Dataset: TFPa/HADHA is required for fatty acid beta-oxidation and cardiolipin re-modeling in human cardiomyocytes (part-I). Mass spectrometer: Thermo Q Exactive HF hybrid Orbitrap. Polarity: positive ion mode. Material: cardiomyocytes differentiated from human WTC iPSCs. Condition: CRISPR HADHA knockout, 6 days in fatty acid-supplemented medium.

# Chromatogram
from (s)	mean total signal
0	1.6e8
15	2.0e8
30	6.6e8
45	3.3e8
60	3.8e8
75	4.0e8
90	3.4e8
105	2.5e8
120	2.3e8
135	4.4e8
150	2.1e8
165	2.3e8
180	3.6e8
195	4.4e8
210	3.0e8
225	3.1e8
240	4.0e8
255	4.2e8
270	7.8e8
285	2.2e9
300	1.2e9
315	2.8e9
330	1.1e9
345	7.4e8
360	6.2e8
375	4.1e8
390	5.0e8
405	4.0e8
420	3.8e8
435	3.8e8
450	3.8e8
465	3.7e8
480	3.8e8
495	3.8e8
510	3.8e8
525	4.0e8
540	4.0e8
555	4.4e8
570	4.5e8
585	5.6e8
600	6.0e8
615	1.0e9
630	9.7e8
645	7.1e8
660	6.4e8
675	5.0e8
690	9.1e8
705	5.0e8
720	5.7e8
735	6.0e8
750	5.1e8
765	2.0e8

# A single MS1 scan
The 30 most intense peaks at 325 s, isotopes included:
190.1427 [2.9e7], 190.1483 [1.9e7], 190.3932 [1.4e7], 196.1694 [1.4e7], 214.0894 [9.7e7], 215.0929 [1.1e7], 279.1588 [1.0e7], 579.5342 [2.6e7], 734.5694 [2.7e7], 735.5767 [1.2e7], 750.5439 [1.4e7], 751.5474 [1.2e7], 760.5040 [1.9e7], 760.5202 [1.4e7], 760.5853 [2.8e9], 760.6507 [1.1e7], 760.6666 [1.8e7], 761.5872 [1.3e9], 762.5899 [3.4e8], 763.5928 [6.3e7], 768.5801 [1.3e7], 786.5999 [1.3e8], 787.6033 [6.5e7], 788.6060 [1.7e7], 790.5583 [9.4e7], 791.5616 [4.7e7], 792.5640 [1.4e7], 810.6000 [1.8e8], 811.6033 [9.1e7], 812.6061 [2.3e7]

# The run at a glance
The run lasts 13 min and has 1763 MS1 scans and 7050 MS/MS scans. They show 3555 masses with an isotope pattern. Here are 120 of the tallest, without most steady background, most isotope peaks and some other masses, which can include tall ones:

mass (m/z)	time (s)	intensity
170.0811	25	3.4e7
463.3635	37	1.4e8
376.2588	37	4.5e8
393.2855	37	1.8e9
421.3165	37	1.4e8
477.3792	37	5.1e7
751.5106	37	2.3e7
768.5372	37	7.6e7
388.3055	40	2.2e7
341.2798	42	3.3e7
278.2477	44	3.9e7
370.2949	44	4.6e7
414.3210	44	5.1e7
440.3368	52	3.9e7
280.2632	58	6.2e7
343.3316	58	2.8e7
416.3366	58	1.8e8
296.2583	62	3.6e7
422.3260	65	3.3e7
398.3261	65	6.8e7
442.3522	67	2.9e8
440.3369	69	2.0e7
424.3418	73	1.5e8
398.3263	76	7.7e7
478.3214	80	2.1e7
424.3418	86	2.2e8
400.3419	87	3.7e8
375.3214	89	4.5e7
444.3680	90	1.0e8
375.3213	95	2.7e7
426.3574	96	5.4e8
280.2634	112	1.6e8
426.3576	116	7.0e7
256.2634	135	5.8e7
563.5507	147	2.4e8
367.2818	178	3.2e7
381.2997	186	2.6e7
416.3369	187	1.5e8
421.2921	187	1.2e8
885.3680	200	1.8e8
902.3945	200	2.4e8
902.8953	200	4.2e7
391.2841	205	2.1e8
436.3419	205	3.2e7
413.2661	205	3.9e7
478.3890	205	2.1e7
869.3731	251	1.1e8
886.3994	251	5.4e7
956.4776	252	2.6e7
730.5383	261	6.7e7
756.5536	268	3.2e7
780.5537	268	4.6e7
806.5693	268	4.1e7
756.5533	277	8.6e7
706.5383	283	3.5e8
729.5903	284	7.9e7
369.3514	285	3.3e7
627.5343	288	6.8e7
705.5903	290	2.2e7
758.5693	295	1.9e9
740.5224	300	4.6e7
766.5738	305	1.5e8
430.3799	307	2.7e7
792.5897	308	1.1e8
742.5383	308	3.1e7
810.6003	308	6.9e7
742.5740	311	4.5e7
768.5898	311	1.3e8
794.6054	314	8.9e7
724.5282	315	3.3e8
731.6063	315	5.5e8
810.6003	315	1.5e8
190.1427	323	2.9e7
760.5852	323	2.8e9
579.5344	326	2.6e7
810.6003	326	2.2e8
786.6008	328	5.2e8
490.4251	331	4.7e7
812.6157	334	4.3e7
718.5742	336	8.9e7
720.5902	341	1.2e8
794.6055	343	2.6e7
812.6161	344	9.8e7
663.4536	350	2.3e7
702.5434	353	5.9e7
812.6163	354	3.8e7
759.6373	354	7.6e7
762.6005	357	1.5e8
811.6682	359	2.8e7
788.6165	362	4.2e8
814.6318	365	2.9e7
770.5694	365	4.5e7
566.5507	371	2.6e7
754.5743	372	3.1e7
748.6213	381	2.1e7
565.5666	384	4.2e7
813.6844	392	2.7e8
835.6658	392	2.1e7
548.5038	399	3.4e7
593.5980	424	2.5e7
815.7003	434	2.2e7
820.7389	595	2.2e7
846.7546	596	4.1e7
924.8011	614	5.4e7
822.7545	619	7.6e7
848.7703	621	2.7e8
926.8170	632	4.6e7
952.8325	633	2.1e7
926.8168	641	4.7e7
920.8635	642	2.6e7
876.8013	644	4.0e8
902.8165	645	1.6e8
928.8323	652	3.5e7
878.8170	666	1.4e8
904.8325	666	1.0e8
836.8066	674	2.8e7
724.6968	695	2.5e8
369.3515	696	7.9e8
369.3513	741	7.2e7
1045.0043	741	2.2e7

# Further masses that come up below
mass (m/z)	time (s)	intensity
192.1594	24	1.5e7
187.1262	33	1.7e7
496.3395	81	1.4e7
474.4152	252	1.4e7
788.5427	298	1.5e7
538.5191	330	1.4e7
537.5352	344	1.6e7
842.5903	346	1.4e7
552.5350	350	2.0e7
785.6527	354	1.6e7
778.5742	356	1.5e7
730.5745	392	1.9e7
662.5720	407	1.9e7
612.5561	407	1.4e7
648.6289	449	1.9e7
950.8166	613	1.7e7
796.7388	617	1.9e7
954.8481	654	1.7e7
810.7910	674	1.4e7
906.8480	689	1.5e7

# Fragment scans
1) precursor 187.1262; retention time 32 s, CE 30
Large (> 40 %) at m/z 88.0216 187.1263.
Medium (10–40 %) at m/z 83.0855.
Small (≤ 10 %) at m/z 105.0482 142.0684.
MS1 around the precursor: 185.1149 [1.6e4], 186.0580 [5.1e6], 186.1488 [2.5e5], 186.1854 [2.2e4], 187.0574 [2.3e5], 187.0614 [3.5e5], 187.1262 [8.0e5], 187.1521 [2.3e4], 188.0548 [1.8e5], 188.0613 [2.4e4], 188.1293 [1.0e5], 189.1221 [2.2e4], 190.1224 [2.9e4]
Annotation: [M+H]+ of C9H18N2S, probably 3-cyclohexyl-1,1-dimethylthiourea, CN(C)C(=S)NC1CCCCC1. Estimated probability 0.76.
Candidates for C9H18N2S [M+H]+, with the chance of each:
- 3-cyclohexyl-1,1-dimethylthiourea, CN(C)C(=S)NC1CCCCC1, p=0.76
- none of these, p=0.24

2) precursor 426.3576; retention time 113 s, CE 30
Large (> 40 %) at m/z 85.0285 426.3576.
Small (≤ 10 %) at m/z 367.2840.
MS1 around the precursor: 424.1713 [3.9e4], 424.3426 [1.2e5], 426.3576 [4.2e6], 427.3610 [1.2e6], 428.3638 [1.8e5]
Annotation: Lipid: CAR 18:1 (C25H47NO4, [M+H]+).

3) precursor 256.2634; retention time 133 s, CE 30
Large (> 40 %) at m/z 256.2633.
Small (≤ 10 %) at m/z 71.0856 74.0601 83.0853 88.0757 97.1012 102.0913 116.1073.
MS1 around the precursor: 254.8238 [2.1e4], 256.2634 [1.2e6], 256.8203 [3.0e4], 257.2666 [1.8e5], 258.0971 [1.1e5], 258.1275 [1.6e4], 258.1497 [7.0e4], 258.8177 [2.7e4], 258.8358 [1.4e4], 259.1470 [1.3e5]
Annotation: Level 3: C16H33NO | [M+H]+ | Palmitamide or isomer | CCCCCCCCCCCCCCCC(N)=O The spectrum does not place double bonds or branches. (Lipids and lipid-like molecules / Fatty Acyls)

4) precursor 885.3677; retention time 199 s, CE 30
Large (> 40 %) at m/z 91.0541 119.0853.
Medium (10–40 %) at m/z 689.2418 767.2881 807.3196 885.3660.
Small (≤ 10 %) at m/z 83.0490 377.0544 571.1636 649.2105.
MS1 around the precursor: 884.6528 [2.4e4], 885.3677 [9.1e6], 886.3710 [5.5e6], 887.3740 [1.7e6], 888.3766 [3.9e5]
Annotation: Neutral losses: C6H6 to 807.3196. [M+H]+ of C53H58O8P2; best candidate, uncertain: CC(C)(c1ccccc1)c1ccc(OP2(=O)OCC3(CO2)COP(=O)(Oc2ccc(C(C)(C)c4ccccc4)cc2C(C)(C)c2ccccc2)OC3)c(C(C)(C)c2ccccc2)c1. Estimated probability 0.57.
Candidates for C53H58O8P2 [M+H]+, with the chance of each:
- CC(C)(c1ccccc1)c1ccc(OP2(=O)OCC3(CO2)COP(=O)(Oc2ccc(C(C)(C)c4ccccc4)cc2C(C)(C)c2ccccc2)OC3)c(C(C)(C)c2ccccc2)c1, p=0.57
- none of these, p=0.43

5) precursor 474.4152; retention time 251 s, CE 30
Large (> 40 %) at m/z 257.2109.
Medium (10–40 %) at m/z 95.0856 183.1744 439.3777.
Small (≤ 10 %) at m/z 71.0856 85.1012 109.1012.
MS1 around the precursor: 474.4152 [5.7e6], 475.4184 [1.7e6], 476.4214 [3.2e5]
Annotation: Level 3: DG 12:0_12:0 | C27H52O5 | [M+NH4]+.

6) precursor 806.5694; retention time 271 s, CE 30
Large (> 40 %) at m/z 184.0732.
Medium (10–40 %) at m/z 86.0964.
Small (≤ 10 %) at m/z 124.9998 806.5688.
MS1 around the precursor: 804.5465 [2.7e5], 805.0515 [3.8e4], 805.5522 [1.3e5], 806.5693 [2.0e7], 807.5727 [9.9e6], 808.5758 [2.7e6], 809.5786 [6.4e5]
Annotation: Lipid PC 38:6 (C46H80NO8P, [M+H]+); chains and positions are not fixed. Estimated probability 0.98.

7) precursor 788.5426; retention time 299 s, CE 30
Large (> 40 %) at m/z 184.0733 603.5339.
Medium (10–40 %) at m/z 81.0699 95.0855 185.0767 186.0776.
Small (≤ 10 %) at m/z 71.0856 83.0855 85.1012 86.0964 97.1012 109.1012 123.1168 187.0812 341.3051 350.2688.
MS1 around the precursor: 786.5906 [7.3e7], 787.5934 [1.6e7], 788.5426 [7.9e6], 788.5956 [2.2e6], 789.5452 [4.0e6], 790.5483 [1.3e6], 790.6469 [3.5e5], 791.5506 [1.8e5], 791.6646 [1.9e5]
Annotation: Lipid: PS 36:2 (C42H78NO10P, [M+H]+). Only the total of carbons and double bonds is known.

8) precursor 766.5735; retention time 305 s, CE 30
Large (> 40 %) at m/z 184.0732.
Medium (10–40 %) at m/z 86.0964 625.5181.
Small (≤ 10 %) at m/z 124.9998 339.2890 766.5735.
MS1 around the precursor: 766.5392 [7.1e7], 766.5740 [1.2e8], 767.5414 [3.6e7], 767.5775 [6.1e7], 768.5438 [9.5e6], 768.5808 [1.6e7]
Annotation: ether phosphatidylcholine; PC O-36:5; C44H80NO7P; [M+H]+. Only the total of carbons and double bonds is known.

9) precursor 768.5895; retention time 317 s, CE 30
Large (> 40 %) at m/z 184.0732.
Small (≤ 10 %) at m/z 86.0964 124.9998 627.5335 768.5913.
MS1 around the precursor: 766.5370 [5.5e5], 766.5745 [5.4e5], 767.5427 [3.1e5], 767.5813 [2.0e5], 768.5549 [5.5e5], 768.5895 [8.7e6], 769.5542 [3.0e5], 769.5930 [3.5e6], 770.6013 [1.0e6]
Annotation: Lipid PC O-36:4 (C44H82NO7P, [M+H]+); chains and positions are not fixed. Estimated probability 0.98.

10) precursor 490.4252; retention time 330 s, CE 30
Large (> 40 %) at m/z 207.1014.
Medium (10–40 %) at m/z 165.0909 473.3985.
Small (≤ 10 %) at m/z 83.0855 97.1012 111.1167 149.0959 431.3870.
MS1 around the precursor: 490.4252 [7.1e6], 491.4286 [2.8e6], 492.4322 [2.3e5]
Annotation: Neutral formula C31H52O3 ([M+NH4]+); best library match alpha-TOCHOPHERYL ACETATE, SMILES CC(=O)Oc1c(C)c(C)c2c(c1C)CCC(C)(CCCC(C)CCCC(C)CCCC(C)C)O2. Chain, branch and double-bond positions are not determined. Compound class: Lipids and lipid-like molecules > Prenol lipids.

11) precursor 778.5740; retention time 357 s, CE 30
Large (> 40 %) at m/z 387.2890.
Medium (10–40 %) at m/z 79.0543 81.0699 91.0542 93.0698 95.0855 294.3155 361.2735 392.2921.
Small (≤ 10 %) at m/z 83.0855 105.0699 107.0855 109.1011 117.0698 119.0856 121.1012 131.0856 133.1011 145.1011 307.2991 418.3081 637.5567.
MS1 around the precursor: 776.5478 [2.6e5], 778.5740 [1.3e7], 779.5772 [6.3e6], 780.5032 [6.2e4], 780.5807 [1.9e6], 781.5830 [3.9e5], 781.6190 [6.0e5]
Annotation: Tentatively the lipid PE O-40:6 (C45H80NO7P, [M+H]+). Estimated probability 0.59.

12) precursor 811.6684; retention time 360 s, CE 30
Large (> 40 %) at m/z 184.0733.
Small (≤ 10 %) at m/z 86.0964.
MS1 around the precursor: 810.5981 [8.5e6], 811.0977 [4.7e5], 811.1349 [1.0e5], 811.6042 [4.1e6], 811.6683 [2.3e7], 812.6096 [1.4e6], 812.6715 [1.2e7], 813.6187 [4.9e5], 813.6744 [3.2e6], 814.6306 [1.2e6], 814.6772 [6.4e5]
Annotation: Lipid SM 42:3;O2 (C47H91N2O6P, [M+H]+); chains and positions are not fixed. Estimated probability 0.99.

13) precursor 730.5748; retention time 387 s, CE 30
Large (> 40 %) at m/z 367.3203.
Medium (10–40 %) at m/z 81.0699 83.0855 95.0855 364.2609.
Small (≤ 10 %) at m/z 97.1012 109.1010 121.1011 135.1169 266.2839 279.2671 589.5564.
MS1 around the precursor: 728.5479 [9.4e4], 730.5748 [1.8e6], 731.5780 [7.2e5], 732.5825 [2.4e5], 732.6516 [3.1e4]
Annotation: Lipid PE O-36:2 (C41H80NO7P, [M+H]+); chains and positions are not fixed. Estimated probability 0.97.

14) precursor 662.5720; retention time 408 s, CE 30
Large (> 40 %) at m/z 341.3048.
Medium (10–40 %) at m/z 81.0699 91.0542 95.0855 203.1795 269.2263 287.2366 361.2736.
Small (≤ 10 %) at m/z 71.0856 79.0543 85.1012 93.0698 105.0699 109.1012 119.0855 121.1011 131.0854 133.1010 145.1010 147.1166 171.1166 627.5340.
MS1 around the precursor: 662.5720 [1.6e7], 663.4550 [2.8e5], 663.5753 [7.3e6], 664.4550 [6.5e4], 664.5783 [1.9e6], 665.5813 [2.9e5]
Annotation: [M+NH4]+ of DG 18:0_20:4, C41H72O5 (rule-based lipid annotation). Chain lengths come from the fragments; sn-positions and double-bond positions are open.

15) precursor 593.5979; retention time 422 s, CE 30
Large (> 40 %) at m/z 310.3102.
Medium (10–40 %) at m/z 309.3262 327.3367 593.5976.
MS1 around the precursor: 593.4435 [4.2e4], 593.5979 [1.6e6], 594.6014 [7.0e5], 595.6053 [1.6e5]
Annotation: Likely CCCCCCCCCCCCCCCCCC(=O)NCCNC(=O)CCCCCCCCCCCCCCCCC or a close isomer (C38H76N2O2, [M+H]+). Estimated probability 0.75. Class: Fatty Acyls.

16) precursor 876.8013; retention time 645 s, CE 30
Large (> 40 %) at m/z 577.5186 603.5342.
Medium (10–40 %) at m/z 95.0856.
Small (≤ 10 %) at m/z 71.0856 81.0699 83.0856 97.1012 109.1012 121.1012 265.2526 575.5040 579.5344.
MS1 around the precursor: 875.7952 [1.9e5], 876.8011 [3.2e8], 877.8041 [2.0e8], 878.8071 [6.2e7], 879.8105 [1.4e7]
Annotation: Lipid: TG 52:2 (C55H102O6, [M+NH4]+).

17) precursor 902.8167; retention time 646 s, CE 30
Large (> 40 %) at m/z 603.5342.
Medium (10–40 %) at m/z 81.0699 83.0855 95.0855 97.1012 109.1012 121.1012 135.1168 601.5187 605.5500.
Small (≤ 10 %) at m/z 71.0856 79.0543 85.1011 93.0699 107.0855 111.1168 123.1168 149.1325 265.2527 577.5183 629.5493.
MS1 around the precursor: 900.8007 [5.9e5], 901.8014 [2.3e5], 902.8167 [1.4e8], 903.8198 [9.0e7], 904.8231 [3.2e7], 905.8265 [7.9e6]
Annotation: Level 3: TG 54:3 | C57H104O6 | [M+NH4]+.

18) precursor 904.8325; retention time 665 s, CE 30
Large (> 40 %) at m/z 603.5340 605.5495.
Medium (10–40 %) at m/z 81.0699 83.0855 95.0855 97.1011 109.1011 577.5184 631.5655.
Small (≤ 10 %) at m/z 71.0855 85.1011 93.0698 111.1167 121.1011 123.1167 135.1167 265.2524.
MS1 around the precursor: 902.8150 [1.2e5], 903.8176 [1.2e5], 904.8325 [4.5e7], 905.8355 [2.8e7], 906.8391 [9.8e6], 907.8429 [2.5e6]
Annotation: triacylglycerol; TG 54:2; C57H106O6; [M+NH4]+. Sum composition; the individual chains are not resolved.

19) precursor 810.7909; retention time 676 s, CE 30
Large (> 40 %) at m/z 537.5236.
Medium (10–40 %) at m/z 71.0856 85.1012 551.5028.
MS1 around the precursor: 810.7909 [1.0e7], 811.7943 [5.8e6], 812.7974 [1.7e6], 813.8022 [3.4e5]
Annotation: TG O-48:0, C51H100O5, [M+NH4]+ (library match). Belongs to ether triacylglycerol.

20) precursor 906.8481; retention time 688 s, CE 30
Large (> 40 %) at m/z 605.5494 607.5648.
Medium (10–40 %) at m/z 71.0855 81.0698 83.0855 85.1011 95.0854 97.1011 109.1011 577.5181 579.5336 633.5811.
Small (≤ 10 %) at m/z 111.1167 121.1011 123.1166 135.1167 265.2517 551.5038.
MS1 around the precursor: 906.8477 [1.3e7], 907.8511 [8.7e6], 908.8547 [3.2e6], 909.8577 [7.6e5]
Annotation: Level 3: TG 54:1 | C57H108O6 | [M+NH4]+.

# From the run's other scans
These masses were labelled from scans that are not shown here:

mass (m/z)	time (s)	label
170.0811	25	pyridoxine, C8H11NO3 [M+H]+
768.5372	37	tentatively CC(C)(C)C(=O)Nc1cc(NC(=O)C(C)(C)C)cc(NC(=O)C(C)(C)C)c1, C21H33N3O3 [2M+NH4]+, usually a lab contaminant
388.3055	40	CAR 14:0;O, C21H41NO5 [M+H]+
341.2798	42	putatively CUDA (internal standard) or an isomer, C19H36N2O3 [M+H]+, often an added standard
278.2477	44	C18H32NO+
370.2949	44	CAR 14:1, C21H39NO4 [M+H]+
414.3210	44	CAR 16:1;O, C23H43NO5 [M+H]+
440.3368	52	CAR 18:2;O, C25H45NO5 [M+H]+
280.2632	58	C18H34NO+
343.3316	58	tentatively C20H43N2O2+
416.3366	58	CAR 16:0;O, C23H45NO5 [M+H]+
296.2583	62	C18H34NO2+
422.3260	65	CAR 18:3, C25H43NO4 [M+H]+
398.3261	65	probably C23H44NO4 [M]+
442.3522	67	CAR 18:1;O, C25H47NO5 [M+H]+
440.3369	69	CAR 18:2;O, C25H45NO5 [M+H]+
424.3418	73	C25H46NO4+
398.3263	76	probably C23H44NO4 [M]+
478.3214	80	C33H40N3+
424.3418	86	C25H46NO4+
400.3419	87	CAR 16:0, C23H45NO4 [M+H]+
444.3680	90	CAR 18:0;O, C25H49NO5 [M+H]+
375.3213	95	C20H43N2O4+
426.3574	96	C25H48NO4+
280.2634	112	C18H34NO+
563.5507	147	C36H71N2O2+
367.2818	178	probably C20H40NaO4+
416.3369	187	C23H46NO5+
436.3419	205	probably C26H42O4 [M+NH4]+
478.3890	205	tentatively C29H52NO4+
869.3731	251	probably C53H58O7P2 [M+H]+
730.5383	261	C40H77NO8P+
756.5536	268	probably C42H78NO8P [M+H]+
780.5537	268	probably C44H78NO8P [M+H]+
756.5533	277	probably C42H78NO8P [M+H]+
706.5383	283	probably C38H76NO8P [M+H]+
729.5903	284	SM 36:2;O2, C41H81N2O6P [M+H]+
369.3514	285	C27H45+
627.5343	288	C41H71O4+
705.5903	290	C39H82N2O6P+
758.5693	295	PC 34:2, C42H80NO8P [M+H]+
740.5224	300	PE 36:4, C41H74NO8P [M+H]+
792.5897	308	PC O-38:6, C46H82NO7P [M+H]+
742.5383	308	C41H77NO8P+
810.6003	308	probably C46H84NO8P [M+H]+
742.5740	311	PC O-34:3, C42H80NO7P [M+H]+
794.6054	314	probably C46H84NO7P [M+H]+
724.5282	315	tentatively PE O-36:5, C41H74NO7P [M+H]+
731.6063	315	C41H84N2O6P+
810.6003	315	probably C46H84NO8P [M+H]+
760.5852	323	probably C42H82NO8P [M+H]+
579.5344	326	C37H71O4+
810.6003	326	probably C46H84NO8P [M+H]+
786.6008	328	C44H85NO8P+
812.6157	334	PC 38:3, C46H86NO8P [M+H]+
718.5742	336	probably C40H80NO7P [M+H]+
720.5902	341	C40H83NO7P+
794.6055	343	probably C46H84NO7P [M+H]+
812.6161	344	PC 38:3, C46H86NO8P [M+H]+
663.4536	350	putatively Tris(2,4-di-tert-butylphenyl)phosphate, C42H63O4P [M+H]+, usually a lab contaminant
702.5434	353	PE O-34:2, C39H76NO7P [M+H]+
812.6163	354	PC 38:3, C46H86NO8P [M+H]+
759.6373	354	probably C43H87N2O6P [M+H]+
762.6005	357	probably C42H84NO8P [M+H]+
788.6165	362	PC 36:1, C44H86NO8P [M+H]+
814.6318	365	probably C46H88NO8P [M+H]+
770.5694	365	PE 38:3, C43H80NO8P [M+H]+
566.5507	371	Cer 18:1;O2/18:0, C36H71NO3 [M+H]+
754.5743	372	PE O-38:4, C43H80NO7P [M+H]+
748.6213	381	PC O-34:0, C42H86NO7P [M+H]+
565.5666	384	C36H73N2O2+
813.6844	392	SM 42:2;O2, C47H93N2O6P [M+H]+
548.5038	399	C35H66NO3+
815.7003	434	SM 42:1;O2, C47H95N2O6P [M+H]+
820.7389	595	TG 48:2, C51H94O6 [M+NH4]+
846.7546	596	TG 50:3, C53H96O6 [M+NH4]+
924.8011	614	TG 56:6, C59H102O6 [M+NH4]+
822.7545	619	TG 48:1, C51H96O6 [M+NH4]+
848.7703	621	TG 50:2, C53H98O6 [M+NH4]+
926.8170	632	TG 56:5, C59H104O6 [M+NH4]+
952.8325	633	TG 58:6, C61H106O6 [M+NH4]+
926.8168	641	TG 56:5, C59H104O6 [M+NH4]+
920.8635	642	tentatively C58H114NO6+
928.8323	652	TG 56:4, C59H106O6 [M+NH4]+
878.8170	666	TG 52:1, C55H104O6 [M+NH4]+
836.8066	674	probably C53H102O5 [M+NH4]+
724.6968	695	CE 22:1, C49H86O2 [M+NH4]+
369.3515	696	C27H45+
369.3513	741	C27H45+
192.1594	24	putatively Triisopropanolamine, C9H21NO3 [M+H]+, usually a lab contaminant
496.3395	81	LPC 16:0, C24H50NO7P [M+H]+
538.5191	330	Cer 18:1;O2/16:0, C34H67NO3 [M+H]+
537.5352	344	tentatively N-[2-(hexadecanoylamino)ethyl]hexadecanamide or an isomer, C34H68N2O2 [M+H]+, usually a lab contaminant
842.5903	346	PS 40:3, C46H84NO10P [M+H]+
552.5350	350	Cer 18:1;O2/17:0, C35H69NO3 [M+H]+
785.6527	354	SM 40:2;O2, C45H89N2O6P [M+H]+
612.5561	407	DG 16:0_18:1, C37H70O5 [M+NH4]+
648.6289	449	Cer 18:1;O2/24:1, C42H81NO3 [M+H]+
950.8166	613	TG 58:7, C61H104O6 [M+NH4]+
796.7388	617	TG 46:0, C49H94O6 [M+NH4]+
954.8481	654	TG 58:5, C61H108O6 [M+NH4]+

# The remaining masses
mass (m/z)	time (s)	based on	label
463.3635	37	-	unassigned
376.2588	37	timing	probably [M+H]+ of the molecule that gives 768.5372 (C21H33N3O3), usually a lab contaminant
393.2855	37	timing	probably [M+NH4]+ of the molecule that gives 768.5372 (C21H33N3O3), usually a lab contaminant
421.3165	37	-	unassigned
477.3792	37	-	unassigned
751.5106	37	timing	probably [2M+H]+ of the molecule that gives 768.5372 (C21H33N3O3), usually a lab contaminant
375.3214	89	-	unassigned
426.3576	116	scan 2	CAR 18:1, C25H47NO4 [M+H]+
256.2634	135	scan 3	tentatively Palmitamide or an isomer, C16H33NO [M+H]+, usually a lab contaminant
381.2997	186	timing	probably [M+H-H2O]+ of the molecule that gives 416.3369 (C23H42O5)
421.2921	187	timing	probably [M+Na]+ of the molecule that gives 416.3369 (C23H42O5)
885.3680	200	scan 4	tentatively CC(C)(c1ccccc1)c1ccc(OP2(=O)OCC3(CO2)COP(=O)(Oc2ccc(C(C)(C)c4ccccc4)cc2C(C)(C)c2ccccc2)OC3)c(C(C)(C)c2ccccc2)c1, C53H58O8P2 [M+H]+, usually a lab contaminant
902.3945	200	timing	probably [M+NH4]+ of the molecule that gives 885.3680 (C53H58O8P2), usually a lab contaminant
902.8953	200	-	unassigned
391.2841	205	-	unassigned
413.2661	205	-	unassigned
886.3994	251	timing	probably [M+NH4]+ of the molecule that gives 869.3731 (C53H58O7P2)
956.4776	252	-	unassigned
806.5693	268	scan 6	PC 38:6, C46H80NO8P [M+H]+
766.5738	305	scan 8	PC O-36:5, C44H80NO7P [M+H]+
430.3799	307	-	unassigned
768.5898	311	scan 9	PC O-36:4, C44H82NO7P [M+H]+
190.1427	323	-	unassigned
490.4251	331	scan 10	putatively alpha-TOCHOPHERYL ACETATE or an isomer, C31H52O3 [M+NH4]+
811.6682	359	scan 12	SM 42:3;O2, C47H91N2O6P [M+H]+
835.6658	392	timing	probably [M+Na]+ of the molecule that gives 813.6844 (SM 42:2;O2)
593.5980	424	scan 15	likely CCCCCCCCCCCCCCCCCC(=O)NCCNC(=O)CCCCCCCCCCCCCCCCC or an isomer, C38H76N2O2 [M+H]+, usually a lab contaminant
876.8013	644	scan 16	TG 52:2, C55H102O6 [M+NH4]+
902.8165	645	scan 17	TG 54:3, C57H104O6 [M+NH4]+
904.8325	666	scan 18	TG 54:2, C57H106O6 [M+NH4]+
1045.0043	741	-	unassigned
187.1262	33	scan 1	likely 3-cyclohexyl-1,1-dimethylthiourea, C9H18N2S [M+H]+
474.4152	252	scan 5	DG 12:0_12:0, C27H52O5 [M+NH4]+
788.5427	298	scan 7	PS 36:2, C42H78NO10P [M+H]+
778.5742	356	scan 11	tentatively PE O-40:6, C45H80NO7P [M+H]+
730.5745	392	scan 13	PE O-36:2, C41H80NO7P [M+H]+
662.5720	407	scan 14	DG 18:0_20:4, C41H72O5 [M+NH4]+
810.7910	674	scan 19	putatively TG O-48:0, C51H100O5 [M+NH4]+
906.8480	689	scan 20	TG 54:1, C57H108O6 [M+NH4]+

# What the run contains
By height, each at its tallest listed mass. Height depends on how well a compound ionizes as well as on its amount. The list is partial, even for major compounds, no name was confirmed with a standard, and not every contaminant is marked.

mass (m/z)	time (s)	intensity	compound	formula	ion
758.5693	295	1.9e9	PC 34:2	C42H80NO8P	[M+H]+
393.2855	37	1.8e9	tentatively CC(C)(C)C(=O)Nc1cc(NC(=O)C(C)(C)C)cc(NC(=O)C(C)(C)C)c1, usually a lab contaminant	C21H33N3O3	probably [M+NH4]+
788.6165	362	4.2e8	PC 36:1	C44H86NO8P	[M+H]+
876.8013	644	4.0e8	TG 52:2	C55H102O6	[M+NH4]+
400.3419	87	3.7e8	CAR 16:0	C23H45NO4	[M+H]+
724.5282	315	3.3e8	tentatively PE O-36:5	C41H74NO7P	[M+H]+
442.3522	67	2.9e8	CAR 18:1;O	C25H47NO5	[M+H]+
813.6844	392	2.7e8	SM 42:2;O2	C47H93N2O6P	[M+H]+
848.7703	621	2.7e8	TG 50:2	C53H98O6	[M+NH4]+
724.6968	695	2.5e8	CE 22:1	C49H86O2	[M+NH4]+
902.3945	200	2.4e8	tentatively CC(C)(c1ccccc1)c1ccc(OP2(=O)OCC3(CO2)COP(=O)(Oc2ccc(C(C)(C)c4ccccc4)cc2C(C)(C)c2ccccc2)OC3)c(C(C)(C)c2ccccc2)c1, usually a lab contaminant	C53H58O8P2	probably [M+NH4]+
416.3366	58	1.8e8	CAR 16:0;O	C23H45NO5	[M+H]+
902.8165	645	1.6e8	TG 54:3	C57H104O6	[M+NH4]+
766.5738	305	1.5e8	PC O-36:5	C44H80NO7P	[M+H]+
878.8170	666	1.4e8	TG 52:1	C55H104O6	[M+NH4]+
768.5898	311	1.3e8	PC O-36:4	C44H82NO7P	[M+H]+
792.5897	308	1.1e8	PC O-38:6	C46H82NO7P	[M+H]+
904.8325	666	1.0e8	TG 54:2	C57H106O6	[M+NH4]+
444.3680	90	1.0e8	CAR 18:0;O	C25H49NO5	[M+H]+
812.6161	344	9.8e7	PC 38:3	C46H86NO8P	[M+H]+
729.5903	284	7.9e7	SM 36:2;O2	C41H81N2O6P	[M+H]+
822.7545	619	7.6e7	TG 48:1	C51H96O6	[M+NH4]+
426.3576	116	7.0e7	CAR 18:1	C25H47NO4	[M+H]+
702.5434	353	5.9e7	PE O-34:2	C39H76NO7P	[M+H]+
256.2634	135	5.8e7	tentatively Palmitamide or an isomer, usually a lab contaminant	C16H33NO	[M+H]+
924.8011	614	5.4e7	TG 56:6	C59H102O6	[M+NH4]+
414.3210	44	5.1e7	CAR 16:1;O	C23H43NO5	[M+H]+
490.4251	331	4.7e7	putatively alpha-TOCHOPHERYL ACETATE or an isomer	C31H52O3	[M+NH4]+
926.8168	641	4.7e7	TG 56:5	C59H104O6	[M+NH4]+
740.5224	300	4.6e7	PE 36:4	C41H74NO8P	[M+H]+
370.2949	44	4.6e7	CAR 14:1	C21H39NO4	[M+H]+
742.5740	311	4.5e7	PC O-34:3	C42H80NO7P	[M+H]+
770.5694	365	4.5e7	PE 38:3	C43H80NO8P	[M+H]+
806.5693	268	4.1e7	PC 38:6	C46H80NO8P	[M+H]+
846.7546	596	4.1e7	TG 50:3	C53H96O6	[M+NH4]+
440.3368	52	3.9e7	CAR 18:2;O	C25H45NO5	[M+H]+
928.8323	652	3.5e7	TG 56:4	C59H106O6	[M+NH4]+
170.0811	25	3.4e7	pyridoxine	C8H11NO3	[M+H]+
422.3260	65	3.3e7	CAR 18:3	C25H43NO4	[M+H]+
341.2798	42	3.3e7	putatively CUDA (internal standard) or an isomer, often an added standard	C19H36N2O3	[M+H]+
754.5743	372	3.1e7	PE O-38:4	C43H80NO7P	[M+H]+
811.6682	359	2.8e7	SM 42:3;O2	C47H91N2O6P	[M+H]+
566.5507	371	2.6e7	Cer 18:1;O2/18:0	C36H71NO3	[M+H]+
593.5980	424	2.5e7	likely CCCCCCCCCCCCCCCCCC(=O)NCCNC(=O)CCCCCCCCCCCCCCCCC or an isomer, usually a lab contaminant	C38H76N2O2	[M+H]+
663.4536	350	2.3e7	putatively Tris(2,4-di-tert-butylphenyl)phosphate, usually a lab contaminant	C42H63O4P	[M+H]+
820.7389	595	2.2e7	TG 48:2	C51H94O6	[M+NH4]+
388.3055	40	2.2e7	CAR 14:0;O	C21H41NO5	[M+H]+
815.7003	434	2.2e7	SM 42:1;O2	C47H95N2O6P	[M+H]+
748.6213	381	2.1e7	PC O-34:0	C42H86NO7P	[M+H]+
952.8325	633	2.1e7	TG 58:6	C61H106O6	[M+NH4]+
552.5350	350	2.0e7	Cer 18:1;O2/17:0	C35H69NO3	[M+H]+
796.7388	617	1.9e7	TG 46:0	C49H94O6	[M+NH4]+
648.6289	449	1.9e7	Cer 18:1;O2/24:1	C42H81NO3	[M+H]+
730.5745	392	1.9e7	PE O-36:2	C41H80NO7P	[M+H]+
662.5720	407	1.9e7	DG 18:0_20:4	C41H72O5	[M+NH4]+
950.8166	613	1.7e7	TG 58:7	C61H104O6	[M+NH4]+
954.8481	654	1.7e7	TG 58:5	C61H108O6	[M+NH4]+
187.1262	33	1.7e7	likely 3-cyclohexyl-1,1-dimethylthiourea	C9H18N2S	[M+H]+
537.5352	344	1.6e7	tentatively N-[2-(hexadecanoylamino)ethyl]hexadecanamide or an isomer, usually a lab contaminant	C34H68N2O2	[M+H]+
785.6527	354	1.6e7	SM 40:2;O2	C45H89N2O6P	[M+H]+
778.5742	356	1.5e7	tentatively PE O-40:6	C45H80NO7P	[M+H]+
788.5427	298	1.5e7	PS 36:2	C42H78NO10P	[M+H]+
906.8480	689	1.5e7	TG 54:1	C57H108O6	[M+NH4]+
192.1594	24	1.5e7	putatively Triisopropanolamine, usually a lab contaminant	C9H21NO3	[M+H]+
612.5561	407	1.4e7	DG 16:0_18:1	C37H70O5	[M+NH4]+
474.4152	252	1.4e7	DG 12:0_12:0	C27H52O5	[M+NH4]+
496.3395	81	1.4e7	LPC 16:0	C24H50NO7P	[M+H]+
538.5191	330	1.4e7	Cer 18:1;O2/16:0	C34H67NO3	[M+H]+
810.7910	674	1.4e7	putatively TG O-48:0	C51H100O5	[M+NH4]+
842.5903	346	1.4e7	PS 40:3	C46H84NO10P	[M+H]+